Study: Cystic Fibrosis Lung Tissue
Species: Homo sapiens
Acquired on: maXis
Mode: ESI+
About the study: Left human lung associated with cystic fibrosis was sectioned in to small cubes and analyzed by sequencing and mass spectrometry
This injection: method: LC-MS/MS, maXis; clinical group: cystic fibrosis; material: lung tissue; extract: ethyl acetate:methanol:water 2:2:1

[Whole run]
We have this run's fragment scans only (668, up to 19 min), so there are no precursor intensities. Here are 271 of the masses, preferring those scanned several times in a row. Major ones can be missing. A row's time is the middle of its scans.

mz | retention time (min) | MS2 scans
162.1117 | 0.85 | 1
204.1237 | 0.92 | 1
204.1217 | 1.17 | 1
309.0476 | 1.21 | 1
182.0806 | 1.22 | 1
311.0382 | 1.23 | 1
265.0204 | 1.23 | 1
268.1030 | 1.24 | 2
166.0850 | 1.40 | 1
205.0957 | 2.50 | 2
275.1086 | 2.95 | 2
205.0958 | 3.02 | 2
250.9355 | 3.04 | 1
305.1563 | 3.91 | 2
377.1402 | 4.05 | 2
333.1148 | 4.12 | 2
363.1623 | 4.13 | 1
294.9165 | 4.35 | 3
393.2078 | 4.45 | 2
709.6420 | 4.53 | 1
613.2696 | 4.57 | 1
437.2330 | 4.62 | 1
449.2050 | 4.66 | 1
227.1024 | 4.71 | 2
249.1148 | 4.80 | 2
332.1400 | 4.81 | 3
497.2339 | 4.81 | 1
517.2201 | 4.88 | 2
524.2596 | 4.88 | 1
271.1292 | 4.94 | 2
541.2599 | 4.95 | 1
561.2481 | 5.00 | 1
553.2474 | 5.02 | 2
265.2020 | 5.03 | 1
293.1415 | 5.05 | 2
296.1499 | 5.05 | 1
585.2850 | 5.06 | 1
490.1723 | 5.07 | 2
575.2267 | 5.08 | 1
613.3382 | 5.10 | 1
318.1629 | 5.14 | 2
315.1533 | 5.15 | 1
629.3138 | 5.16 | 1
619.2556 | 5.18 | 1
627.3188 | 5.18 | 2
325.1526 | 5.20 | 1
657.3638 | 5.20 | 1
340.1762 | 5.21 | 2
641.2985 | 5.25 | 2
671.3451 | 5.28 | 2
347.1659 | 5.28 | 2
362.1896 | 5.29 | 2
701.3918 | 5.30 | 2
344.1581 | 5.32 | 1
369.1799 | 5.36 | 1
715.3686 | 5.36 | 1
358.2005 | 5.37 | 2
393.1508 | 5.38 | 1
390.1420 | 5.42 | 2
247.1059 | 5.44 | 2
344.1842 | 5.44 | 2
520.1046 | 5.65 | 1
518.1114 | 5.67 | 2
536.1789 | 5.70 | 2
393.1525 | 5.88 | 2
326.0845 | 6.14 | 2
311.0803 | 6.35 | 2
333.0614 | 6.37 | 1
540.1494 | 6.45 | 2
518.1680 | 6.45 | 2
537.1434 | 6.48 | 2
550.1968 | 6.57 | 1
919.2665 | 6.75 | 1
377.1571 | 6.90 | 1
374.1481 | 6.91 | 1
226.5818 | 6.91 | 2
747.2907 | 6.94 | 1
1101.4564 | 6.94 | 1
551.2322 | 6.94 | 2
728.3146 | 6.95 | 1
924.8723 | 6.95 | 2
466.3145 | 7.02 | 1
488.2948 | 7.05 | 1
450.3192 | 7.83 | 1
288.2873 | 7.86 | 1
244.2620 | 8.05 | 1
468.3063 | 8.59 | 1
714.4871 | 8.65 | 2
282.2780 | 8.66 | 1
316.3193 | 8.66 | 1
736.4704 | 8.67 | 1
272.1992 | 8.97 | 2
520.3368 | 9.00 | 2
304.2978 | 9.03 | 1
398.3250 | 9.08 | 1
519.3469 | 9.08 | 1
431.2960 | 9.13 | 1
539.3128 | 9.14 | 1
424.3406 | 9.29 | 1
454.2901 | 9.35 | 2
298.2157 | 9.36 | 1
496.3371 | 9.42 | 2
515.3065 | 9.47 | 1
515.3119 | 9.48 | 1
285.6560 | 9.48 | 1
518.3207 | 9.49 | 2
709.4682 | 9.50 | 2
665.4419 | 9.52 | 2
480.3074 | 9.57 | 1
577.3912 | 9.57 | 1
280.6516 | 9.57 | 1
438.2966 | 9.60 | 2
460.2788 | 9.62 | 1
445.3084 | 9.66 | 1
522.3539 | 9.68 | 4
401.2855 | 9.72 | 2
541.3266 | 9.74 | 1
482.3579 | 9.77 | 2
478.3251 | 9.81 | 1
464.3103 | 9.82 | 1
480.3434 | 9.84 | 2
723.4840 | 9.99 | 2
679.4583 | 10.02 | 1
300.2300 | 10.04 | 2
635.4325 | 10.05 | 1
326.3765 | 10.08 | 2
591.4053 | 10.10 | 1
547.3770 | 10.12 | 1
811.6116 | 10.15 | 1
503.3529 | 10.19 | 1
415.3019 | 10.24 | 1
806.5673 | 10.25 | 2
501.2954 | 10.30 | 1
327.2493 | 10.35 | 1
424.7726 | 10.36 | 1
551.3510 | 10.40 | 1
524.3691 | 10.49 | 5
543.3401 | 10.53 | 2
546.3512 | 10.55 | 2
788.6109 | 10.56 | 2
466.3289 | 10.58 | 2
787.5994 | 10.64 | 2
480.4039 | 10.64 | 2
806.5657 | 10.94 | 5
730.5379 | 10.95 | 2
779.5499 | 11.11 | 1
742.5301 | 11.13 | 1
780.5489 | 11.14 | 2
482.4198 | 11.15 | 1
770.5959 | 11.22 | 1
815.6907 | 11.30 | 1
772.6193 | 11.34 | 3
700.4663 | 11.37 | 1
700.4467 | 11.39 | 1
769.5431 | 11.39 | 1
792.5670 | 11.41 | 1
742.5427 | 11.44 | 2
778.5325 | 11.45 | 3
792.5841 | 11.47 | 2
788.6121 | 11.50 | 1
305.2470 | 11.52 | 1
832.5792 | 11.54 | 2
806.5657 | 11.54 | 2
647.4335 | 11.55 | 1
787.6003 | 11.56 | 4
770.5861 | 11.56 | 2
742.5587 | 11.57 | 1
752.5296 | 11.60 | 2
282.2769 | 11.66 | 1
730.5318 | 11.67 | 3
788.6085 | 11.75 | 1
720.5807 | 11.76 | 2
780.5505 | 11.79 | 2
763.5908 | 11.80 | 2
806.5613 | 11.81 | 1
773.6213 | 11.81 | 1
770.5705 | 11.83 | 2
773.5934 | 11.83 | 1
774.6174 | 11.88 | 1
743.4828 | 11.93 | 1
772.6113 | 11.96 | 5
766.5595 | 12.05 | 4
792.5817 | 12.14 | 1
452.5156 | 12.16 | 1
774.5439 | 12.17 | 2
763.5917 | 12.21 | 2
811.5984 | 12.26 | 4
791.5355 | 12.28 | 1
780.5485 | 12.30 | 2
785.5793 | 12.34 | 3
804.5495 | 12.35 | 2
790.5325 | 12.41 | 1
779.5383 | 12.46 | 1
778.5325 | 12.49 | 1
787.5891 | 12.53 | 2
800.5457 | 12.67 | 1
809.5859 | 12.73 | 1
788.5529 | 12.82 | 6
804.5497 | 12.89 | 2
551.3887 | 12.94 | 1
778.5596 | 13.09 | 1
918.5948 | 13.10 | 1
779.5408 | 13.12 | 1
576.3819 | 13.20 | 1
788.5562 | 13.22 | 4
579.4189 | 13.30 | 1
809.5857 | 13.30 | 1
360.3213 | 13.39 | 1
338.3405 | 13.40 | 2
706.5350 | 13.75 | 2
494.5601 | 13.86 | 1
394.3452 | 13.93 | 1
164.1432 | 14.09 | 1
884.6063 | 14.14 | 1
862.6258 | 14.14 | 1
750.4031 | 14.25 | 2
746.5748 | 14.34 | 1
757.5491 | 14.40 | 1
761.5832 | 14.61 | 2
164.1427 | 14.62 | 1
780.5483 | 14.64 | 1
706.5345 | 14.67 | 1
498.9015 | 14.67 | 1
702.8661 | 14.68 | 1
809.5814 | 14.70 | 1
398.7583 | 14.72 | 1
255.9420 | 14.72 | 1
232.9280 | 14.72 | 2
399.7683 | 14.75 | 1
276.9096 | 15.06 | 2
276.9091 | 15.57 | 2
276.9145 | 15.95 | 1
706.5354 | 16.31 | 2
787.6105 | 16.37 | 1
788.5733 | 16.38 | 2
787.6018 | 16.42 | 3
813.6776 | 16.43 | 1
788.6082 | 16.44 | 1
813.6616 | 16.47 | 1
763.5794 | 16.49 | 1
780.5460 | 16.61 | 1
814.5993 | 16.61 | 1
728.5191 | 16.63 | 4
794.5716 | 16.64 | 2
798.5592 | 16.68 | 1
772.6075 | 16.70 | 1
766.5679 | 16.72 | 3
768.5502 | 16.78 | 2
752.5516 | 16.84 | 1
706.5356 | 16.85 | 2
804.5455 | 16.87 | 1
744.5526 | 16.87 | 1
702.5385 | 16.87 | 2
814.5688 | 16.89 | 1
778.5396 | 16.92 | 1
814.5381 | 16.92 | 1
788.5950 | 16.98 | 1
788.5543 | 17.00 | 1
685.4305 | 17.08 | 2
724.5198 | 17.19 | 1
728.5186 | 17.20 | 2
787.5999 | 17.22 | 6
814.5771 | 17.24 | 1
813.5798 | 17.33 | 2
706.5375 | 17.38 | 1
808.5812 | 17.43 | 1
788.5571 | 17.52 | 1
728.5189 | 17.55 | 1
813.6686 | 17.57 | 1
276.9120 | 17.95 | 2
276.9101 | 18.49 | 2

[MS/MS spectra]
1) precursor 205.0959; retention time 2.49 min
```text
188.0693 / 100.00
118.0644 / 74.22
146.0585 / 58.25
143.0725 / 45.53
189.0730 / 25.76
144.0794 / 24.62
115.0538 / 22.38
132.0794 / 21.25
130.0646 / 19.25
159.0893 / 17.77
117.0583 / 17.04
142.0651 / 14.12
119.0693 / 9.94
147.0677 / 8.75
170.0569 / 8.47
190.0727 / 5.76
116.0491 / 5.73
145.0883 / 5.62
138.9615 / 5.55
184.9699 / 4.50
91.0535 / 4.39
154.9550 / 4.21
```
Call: C11H12N2O2, seen as [M+H]+. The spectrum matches Tryptophan, c1ccc2c(CC(N)C(=O)O)c[nH]c2c1 (MSI level 2).

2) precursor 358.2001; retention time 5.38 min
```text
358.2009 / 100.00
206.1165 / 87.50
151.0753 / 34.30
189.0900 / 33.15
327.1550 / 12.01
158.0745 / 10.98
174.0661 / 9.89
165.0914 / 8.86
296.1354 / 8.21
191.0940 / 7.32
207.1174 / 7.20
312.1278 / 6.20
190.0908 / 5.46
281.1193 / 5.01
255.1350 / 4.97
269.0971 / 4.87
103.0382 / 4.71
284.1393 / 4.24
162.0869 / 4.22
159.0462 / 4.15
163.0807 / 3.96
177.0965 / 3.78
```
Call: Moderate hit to Laudanosine, COc1ccc(CC2c3cc(OC)c(OC)cc3CCN2C)cc1OC; C21H27NO4 as [M+H]+. The formula is firmer than the structure.

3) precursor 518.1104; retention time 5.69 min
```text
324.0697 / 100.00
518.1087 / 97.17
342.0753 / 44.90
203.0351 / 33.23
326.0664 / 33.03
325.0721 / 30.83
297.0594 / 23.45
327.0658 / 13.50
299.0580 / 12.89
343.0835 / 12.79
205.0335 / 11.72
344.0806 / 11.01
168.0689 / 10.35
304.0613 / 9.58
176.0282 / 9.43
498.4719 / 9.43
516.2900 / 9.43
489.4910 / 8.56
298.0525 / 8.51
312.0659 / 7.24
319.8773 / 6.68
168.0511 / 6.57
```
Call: [M+H]+ of C24H21ClFN3O7; a weak lead is 1-hydroxymidazolam beta-glucuronide, O=C(O)C1OC(OCc2ncc3n2-c2ccc(Cl)cc2C(c2ccccc2F)=NC3)C(O)C(O)C1O or something close to it. (p = 0.64) Class: Benzodiazepines.

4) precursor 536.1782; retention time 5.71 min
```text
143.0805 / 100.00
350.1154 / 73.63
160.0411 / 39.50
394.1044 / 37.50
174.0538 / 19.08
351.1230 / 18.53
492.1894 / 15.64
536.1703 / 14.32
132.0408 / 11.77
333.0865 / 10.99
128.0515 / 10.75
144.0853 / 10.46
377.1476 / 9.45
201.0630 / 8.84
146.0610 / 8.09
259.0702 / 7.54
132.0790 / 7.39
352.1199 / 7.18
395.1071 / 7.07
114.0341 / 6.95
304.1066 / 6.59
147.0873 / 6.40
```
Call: Likely CCN1CCN(C(=O)NC(C(=O)NC(C(=O)O)C2NC(C(=O)O)C(C)(C)S2)c2ccccc2)C(=O)C1=O or a close isomer (C23H29N5O8S, [M+H]+). (p = 0.74)

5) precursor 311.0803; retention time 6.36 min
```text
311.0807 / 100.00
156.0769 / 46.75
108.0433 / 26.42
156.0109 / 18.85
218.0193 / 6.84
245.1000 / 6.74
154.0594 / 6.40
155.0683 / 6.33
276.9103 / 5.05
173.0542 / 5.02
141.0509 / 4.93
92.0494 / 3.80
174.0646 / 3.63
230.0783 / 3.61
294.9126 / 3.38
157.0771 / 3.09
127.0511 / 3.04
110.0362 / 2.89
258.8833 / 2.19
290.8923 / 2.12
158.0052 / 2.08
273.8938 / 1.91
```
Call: Likely Sulfadimethoxine, COc1cc(NS(=O)(=O)c2ccc(N)cc2)nc(OC)n1 (C12H14N4O4S, [M+H]+). (p = 0.76).
Candidates for C12H14N4O4S [M+H]+, with the chance of each: 76% Sulfadimethoxine, COc1cc(NS(=O)(=O)c2ccc(N)cc2)nc(OC)n1 | 9% sulphamoprine, COc1cc(OC)nc(NS(=O)(=O)c2ccc(N)cc2)n1 | 5% Sulfadoxine, COc1ncnc(NS(=O)(=O)c2ccc(N)cc2)c1OC | 10% not listed

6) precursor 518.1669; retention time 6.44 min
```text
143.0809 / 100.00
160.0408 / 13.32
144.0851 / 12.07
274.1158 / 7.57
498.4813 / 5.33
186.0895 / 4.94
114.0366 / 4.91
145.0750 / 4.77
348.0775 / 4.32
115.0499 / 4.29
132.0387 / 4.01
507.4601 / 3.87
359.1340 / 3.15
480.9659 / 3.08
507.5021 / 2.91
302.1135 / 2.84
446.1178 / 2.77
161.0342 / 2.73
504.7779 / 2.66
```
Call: Formula C23H27N5O7S, ion [M+H]+. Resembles piperacillin (CCN1CCN(C(=O)NC(C(=O)NC2C(=O)N3C2SC(C)(C)C3C(=O)O)c2ccccc2)C(=O)C1=O) but not peak for peak; possibly an isomer.

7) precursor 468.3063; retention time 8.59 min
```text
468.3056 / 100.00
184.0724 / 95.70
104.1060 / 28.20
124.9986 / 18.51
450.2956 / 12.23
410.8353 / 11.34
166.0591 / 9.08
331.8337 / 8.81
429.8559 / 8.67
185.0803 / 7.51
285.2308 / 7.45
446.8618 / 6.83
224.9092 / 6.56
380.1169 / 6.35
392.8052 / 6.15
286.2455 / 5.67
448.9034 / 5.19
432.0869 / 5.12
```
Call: Level 3: LPC 14:0 | C22H46NO7P | [M+H]+.

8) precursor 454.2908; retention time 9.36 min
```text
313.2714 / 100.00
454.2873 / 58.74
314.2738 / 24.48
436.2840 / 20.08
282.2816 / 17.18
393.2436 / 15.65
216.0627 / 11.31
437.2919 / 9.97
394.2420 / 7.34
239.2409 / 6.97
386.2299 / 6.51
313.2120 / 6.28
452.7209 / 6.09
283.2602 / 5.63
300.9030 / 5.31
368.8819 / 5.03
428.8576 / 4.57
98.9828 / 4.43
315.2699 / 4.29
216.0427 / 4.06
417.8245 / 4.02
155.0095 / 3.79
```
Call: Lipid: LPE 16:0 (C21H44NO7P, [M+H]+).

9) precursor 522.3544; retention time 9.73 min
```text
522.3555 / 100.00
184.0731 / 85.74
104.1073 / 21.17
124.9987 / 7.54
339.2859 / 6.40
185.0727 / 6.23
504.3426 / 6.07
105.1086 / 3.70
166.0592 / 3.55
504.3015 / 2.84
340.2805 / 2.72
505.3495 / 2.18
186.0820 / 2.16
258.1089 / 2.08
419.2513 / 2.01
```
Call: Level 3: LPC 18:1 | C26H52NO7P | [M+H]+.

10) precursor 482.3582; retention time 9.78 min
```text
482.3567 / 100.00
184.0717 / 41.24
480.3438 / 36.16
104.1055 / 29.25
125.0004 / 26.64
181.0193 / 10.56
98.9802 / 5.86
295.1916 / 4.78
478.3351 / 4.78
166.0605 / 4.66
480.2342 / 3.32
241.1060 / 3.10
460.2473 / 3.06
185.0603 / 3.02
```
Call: Probably LPC O-16:0, C24H52NO6P, as [M+H]+.

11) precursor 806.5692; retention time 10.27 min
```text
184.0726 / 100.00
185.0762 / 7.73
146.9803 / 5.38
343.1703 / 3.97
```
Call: Probably PC 38:6, C46H80NO8P, as [M+H]+. (p = 0.88)

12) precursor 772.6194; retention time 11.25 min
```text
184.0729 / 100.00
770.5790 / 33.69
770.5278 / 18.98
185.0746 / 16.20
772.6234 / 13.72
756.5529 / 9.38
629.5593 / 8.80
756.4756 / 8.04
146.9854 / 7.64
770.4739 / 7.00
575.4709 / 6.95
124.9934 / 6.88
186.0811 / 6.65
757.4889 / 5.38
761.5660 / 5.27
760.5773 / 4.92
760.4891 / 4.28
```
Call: [M+H]+ of PC O-36:2, C44H86NO7P. (p = 1.00)

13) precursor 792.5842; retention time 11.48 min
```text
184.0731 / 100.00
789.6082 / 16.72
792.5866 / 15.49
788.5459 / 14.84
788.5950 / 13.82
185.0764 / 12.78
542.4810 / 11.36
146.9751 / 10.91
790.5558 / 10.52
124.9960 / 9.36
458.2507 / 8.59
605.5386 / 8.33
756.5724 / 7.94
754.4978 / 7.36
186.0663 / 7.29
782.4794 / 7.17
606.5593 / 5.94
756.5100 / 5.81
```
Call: Level 3: PC O-38:6 | C46H82NO7P | [M+H]+.

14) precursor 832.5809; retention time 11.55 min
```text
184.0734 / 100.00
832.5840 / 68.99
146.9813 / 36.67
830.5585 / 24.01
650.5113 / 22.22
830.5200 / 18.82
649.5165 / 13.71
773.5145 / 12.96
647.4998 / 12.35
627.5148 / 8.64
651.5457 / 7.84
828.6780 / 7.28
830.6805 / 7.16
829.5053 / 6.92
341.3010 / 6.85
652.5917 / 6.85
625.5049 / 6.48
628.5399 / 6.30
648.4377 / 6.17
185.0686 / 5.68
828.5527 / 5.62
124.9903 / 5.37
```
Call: Probably PC 40:7, C48H82NO8P, as [M+H]+. (p = 0.79)

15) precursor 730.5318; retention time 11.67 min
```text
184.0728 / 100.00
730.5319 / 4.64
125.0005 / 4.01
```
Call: Lipid: PC 32:2 (C40H76NO8P, [M+H]+).

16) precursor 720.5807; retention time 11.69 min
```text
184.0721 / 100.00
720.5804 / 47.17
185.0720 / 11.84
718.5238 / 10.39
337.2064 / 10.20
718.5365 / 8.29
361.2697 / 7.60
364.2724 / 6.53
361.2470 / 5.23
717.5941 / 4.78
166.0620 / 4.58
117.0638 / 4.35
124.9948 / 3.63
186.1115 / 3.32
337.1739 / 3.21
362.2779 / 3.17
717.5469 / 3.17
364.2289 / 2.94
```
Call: Probably PC O-32:0, C40H82NO7P, as [M+H]+. (p = 0.87)

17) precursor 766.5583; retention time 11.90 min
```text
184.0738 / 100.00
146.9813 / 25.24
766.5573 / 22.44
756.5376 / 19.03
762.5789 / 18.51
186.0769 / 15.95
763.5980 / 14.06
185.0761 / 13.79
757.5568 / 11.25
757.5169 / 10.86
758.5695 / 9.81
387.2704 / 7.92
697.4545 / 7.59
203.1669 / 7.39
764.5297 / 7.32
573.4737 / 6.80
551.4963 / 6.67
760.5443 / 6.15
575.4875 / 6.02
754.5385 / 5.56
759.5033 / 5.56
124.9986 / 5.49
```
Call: A weak lead: PC 32:0;O2, C40H80NO10P, [M+H]+.

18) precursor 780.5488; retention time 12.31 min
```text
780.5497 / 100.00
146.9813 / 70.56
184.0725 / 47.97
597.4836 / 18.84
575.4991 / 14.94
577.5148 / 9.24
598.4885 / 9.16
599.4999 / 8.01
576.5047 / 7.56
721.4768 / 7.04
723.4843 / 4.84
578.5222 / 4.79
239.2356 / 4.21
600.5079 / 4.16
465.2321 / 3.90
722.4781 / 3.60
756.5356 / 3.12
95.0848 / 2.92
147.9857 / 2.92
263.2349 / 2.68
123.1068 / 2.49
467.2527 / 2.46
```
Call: Probably PC 34:2, C42H80NO8P, as [M+Na]+. This ion alone may not settle the call. (p = 0.84)

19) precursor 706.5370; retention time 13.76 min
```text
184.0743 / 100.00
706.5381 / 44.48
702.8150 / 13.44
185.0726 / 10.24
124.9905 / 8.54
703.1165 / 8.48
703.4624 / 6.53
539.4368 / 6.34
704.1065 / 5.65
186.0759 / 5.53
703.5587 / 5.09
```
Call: Level 3: PC 30:0 | C38H76NO8P | [M+H]+.

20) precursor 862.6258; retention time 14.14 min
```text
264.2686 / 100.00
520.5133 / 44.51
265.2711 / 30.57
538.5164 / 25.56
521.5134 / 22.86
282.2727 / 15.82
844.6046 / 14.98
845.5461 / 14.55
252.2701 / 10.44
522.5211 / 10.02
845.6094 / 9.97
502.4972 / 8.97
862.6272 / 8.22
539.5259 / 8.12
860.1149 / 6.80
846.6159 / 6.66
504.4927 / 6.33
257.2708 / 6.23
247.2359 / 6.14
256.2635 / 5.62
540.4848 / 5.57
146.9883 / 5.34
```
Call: [M+H]+ of Hex2Cer 34:1;O2, C46H87NO13. (p = 0.94)

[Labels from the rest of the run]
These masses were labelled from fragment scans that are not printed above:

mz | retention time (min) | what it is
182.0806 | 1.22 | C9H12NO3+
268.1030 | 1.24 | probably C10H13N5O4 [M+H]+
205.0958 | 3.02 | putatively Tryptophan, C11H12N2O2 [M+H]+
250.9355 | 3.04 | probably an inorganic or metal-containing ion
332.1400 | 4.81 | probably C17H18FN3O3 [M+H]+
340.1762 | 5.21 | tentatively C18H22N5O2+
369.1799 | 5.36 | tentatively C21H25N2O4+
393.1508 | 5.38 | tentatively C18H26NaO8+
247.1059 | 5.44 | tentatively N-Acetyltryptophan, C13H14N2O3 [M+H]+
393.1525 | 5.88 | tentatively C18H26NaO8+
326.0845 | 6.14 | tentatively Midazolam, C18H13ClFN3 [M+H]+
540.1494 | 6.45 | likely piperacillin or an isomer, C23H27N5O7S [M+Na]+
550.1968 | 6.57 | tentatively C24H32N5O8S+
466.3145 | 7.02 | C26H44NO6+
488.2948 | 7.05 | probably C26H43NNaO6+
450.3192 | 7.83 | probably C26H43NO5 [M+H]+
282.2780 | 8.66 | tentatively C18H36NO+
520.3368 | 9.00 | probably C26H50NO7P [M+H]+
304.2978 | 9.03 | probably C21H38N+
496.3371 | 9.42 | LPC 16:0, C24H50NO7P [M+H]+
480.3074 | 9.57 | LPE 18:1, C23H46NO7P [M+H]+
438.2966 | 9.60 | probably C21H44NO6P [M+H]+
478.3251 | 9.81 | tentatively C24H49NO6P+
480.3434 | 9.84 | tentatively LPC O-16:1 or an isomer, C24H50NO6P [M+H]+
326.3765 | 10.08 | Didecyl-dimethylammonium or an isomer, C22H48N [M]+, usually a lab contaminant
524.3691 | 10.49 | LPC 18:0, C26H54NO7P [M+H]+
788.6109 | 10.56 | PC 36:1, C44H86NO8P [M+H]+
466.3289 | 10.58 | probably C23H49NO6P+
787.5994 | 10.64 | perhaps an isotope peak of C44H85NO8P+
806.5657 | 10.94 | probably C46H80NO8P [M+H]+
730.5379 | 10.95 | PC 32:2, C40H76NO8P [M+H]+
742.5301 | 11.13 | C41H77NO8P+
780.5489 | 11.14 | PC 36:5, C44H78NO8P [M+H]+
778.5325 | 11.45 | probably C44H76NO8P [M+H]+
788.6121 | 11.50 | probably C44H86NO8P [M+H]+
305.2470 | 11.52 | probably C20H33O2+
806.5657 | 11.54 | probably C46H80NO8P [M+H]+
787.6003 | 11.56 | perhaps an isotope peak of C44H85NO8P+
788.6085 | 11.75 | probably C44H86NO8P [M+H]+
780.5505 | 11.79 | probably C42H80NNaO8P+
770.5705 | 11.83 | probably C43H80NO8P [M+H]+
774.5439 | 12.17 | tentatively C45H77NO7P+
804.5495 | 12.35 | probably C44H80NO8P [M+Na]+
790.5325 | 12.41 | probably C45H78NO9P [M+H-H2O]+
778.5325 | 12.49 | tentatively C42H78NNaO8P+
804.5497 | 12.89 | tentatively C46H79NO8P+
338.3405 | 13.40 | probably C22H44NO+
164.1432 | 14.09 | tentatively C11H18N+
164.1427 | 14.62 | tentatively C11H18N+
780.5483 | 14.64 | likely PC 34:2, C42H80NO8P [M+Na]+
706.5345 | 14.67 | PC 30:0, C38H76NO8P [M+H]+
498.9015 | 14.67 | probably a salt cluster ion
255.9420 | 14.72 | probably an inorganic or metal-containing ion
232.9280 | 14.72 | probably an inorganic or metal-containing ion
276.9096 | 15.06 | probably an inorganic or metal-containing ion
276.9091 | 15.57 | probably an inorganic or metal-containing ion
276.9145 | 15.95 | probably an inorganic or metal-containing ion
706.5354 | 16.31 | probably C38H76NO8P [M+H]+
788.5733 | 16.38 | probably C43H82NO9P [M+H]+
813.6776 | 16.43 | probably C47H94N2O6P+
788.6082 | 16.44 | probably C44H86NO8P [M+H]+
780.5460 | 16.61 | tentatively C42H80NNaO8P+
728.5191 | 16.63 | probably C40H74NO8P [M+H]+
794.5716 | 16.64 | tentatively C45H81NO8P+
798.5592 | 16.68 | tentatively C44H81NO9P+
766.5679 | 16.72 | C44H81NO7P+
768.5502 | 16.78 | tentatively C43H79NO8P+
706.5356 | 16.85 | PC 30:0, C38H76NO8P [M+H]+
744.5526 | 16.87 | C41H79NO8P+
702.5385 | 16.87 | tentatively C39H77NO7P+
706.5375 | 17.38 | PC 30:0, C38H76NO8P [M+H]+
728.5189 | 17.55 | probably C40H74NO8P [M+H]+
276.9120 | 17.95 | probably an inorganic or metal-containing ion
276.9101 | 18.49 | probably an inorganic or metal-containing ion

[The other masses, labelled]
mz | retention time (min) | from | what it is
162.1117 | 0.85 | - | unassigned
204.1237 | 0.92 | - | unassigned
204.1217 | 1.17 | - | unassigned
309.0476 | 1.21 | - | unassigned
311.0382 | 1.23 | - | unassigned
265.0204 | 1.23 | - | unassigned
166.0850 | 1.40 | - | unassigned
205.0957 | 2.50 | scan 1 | putatively Tryptophan, C11H12N2O2 [M+H]+
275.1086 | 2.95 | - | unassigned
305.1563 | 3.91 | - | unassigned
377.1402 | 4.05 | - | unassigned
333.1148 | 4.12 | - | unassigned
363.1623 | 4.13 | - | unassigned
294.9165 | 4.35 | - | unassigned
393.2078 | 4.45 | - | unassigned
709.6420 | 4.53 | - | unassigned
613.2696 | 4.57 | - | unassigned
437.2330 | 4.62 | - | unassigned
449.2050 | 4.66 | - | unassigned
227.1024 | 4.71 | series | likely a PEG-type polymer or detergent, one of a series 44.026 Da apart in neutral mass
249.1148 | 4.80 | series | likely a PEG-type polymer or detergent, one of a series 44.026 Da apart in neutral mass
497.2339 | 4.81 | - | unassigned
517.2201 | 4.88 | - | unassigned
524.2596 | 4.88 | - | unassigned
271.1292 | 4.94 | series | likely a PEG-type polymer or detergent, one of a series 44.026 Da apart in neutral mass
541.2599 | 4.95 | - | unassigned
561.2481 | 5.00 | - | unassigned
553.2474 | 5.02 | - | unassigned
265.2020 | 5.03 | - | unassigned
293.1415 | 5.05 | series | likely a PEG-type polymer or detergent, one of a series 44.026 Da apart in neutral mass
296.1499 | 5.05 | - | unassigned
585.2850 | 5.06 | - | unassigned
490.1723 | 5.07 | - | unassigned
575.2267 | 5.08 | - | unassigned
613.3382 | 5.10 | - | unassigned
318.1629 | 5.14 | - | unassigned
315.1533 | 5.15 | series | likely a PEG-type polymer or detergent, one of a series 44.026 Da apart in neutral mass
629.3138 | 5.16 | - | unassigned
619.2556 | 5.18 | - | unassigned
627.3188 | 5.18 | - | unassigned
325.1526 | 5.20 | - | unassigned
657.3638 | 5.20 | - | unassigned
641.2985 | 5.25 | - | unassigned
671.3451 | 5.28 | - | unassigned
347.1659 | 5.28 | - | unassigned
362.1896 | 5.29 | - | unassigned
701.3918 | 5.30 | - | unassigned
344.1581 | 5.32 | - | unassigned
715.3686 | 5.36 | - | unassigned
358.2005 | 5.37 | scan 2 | tentatively Laudanosine or an isomer, C21H27NO4 [M+H]+
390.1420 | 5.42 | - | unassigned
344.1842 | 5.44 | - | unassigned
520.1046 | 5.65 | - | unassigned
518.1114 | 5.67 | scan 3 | tentatively 1-hydroxymidazolam beta-glucuronide or an isomer, C24H21ClFN3O7 [M+H]+
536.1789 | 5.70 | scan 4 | likely CCN1CCN(C(=O)NC(C(=O)NC(C(=O)O)C2NC(C(=O)O)C(C)(C)S2)c2ccccc2)C(=O)C1=O or an isomer, C23H29N5O8S [M+H]+
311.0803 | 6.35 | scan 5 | likely Sulfadimethoxine, C12H14N4O4S [M+H]+, often an added standard
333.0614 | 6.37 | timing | probably [M+Na]+ of the molecule that gives 311.0803 (likely Sulfadimethoxine), often an added standard
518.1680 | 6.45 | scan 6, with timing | probably [M+H]+ of the molecule that gives 540.1494 (likely piperacillin or an isomer)
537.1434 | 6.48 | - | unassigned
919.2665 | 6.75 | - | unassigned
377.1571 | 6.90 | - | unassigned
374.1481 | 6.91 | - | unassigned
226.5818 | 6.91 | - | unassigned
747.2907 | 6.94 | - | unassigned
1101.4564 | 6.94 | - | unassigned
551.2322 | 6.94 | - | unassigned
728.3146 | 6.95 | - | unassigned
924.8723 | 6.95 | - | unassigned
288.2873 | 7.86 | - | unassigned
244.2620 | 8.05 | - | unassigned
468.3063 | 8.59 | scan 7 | LPC 14:0, C22H46NO7P [M+H]+
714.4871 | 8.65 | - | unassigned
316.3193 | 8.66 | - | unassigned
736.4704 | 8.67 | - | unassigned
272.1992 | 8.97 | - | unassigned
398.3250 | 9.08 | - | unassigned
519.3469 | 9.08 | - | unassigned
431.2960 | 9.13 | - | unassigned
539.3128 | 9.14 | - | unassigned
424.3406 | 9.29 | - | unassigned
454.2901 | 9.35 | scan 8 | LPE 16:0, C21H44NO7P [M+H]+
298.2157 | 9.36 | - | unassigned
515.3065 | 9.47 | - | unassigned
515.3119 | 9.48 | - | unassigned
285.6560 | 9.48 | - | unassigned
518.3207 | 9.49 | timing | probably [M+Na]+ of the molecule that gives 496.3371 (LPC 16:0)
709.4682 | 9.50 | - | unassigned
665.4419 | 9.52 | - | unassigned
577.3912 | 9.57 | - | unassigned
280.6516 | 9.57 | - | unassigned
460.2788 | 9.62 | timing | probably [M+Na]+ of the molecule that gives 438.2966 (C21H44NO6P)
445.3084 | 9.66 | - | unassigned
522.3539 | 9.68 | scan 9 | LPC 18:1, C26H52NO7P [M+H]+
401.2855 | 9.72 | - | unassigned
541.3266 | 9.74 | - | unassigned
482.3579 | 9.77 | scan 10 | likely LPC O-16:0, C24H52NO6P [M+H]+
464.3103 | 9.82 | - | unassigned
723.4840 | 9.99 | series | likely a PEG-type polymer or detergent, one of a series 44.026 Da apart in neutral mass
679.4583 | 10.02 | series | likely a PEG-type polymer or detergent, one of a series 44.026 Da apart in neutral mass
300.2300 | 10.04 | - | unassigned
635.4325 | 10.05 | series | likely a PEG-type polymer or detergent, one of a series 44.026 Da apart in neutral mass
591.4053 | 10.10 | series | likely a PEG-type polymer or detergent, one of a series 44.026 Da apart in neutral mass
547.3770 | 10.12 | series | likely a PEG-type polymer or detergent, one of a series 44.026 Da apart in neutral mass
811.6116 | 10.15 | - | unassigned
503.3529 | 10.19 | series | likely a PEG-type polymer or detergent, one of a series 44.026 Da apart in neutral mass
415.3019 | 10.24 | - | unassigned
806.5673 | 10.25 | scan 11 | likely PC 38:6, C46H80NO8P [M+H]+
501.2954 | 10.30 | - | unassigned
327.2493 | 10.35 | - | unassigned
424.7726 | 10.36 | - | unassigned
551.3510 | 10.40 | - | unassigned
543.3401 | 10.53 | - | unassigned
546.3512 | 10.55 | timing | probably [M+Na]+ of the molecule that gives 524.3691 (LPC 18:0)
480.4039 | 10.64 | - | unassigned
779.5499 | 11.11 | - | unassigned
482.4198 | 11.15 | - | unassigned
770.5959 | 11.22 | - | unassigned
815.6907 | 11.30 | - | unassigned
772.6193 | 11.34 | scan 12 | PC O-36:2, C44H86NO7P [M+H]+
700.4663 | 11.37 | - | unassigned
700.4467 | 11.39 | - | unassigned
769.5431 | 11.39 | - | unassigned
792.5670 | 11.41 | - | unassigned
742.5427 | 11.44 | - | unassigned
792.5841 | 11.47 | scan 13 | PC O-38:6, C46H82NO7P [M+H]+
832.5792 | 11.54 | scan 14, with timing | likely PC 40:7, C48H82NO8P [M+H]+, though it may just be [M+2Na-H]+ of the molecule that gives 788.6121 (C44H86NO8P)
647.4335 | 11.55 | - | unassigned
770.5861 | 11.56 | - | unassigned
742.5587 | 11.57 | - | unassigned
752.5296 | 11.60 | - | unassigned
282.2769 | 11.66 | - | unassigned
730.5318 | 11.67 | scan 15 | PC 32:2, C40H76NO8P [M+H]+
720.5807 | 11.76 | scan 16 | likely PC O-32:0, C40H82NO7P [M+H]+
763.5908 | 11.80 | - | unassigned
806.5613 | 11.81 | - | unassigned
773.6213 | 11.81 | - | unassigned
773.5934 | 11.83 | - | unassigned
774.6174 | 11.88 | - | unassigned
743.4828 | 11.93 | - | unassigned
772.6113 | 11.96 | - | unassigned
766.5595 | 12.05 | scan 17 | tentatively PC 32:0;O2, C40H80NO10P [M+H]+
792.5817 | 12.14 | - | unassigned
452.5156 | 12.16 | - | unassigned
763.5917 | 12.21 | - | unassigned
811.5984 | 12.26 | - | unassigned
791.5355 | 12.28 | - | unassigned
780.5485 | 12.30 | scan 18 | likely PC 34:2, C42H80NO8P [M+Na]+
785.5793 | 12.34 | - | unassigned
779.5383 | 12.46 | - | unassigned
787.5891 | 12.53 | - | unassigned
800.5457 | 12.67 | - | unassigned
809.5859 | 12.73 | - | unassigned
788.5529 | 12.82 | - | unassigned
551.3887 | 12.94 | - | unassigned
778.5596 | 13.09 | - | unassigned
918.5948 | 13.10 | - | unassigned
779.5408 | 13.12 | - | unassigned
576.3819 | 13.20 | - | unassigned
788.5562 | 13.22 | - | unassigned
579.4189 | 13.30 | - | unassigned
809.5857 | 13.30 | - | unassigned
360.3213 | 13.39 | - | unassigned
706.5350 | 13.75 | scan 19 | PC 30:0, C38H76NO8P [M+H]+
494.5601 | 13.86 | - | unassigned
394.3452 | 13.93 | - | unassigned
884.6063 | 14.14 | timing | probably [M+Na]+ of the molecule that gives 862.6258 (Hex2Cer 34:1;O2)
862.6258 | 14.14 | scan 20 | Hex2Cer 34:1;O2, C46H87NO13 [M+H]+
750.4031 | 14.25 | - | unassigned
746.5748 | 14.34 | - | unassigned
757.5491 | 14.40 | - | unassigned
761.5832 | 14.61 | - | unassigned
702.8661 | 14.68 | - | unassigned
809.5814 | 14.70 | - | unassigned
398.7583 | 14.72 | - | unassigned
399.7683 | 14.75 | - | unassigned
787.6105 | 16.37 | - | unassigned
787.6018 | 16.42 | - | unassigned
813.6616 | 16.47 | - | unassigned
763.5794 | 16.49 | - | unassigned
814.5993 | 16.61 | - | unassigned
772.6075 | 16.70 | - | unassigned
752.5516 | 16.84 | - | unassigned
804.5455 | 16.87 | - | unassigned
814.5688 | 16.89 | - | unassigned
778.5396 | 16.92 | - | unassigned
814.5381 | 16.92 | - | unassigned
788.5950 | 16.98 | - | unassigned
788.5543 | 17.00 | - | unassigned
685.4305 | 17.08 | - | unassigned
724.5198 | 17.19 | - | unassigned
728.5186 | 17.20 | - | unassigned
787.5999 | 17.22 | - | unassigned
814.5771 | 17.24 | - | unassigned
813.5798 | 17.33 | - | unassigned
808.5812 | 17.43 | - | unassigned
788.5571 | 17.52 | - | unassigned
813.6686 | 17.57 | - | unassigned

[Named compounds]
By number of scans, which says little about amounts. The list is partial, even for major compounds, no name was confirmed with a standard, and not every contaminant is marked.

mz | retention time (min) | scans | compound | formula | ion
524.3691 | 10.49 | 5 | LPC 18:0 | C26H54NO7P | [M+H]+
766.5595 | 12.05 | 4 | tentatively PC 32:0;O2 | C40H80NO10P | [M+H]+
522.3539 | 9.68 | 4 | LPC 18:1 | C26H52NO7P | [M+H]+
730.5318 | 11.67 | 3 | PC 32:2 | C40H76NO8P | [M+H]+
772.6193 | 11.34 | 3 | PC O-36:2 | C44H86NO7P | [M+H]+
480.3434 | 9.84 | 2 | tentatively LPC O-16:1 or an isomer | C24H50NO6P | [M+H]+
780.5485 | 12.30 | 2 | likely PC 34:2 | C42H80NO8P | [M+Na]+
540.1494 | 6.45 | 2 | likely piperacillin or an isomer | C23H27N5O7S | [M+Na]+
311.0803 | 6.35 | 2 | likely Sulfadimethoxine, often an added standard | C12H14N4O4S | [M+H]+
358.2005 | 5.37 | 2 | tentatively Laudanosine or an isomer | C21H27NO4 | [M+H]+
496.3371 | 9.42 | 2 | LPC 16:0 | C24H50NO7P | [M+H]+
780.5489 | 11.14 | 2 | PC 36:5 | C44H78NO8P | [M+H]+
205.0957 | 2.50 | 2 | putatively Tryptophan | C11H12N2O2 | [M+H]+
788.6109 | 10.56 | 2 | PC 36:1 | C44H86NO8P | [M+H]+
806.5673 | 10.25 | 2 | likely PC 38:6 | C46H80NO8P | [M+H]+
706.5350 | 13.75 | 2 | PC 30:0 | C38H76NO8P | [M+H]+
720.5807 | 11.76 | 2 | likely PC O-32:0 | C40H82NO7P | [M+H]+
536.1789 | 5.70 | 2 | likely CCN1CCN(C(=O)NC(C(=O)NC(C(=O)O)C2NC(C(=O)O)C(C)(C)S2)c2ccccc2)C(=O)C1=O or an isomer | C23H29N5O8S | [M+H]+
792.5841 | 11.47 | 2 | PC O-38:6 | C46H82NO7P | [M+H]+
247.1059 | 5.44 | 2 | tentatively N-Acetyltryptophan | C13H14N2O3 | [M+H]+
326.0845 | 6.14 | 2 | tentatively Midazolam | C18H13ClFN3 | [M+H]+
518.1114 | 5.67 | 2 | tentatively 1-hydroxymidazolam beta-glucuronide or an isomer | C24H21ClFN3O7 | [M+H]+
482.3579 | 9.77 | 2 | likely LPC O-16:0 | C24H52NO6P | [M+H]+
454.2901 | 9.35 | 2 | LPE 16:0 | C21H44NO7P | [M+H]+
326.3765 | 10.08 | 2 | Didecyl-dimethylammonium or an isomer, usually a lab contaminant | C22H48N | [M]+
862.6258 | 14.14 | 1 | Hex2Cer 34:1;O2 | C46H87NO13 | [M+H]+
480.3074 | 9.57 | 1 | LPE 18:1 | C23H46NO7P | [M+H]+
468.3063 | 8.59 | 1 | LPC 14:0 | C22H46NO7P | [M+H]+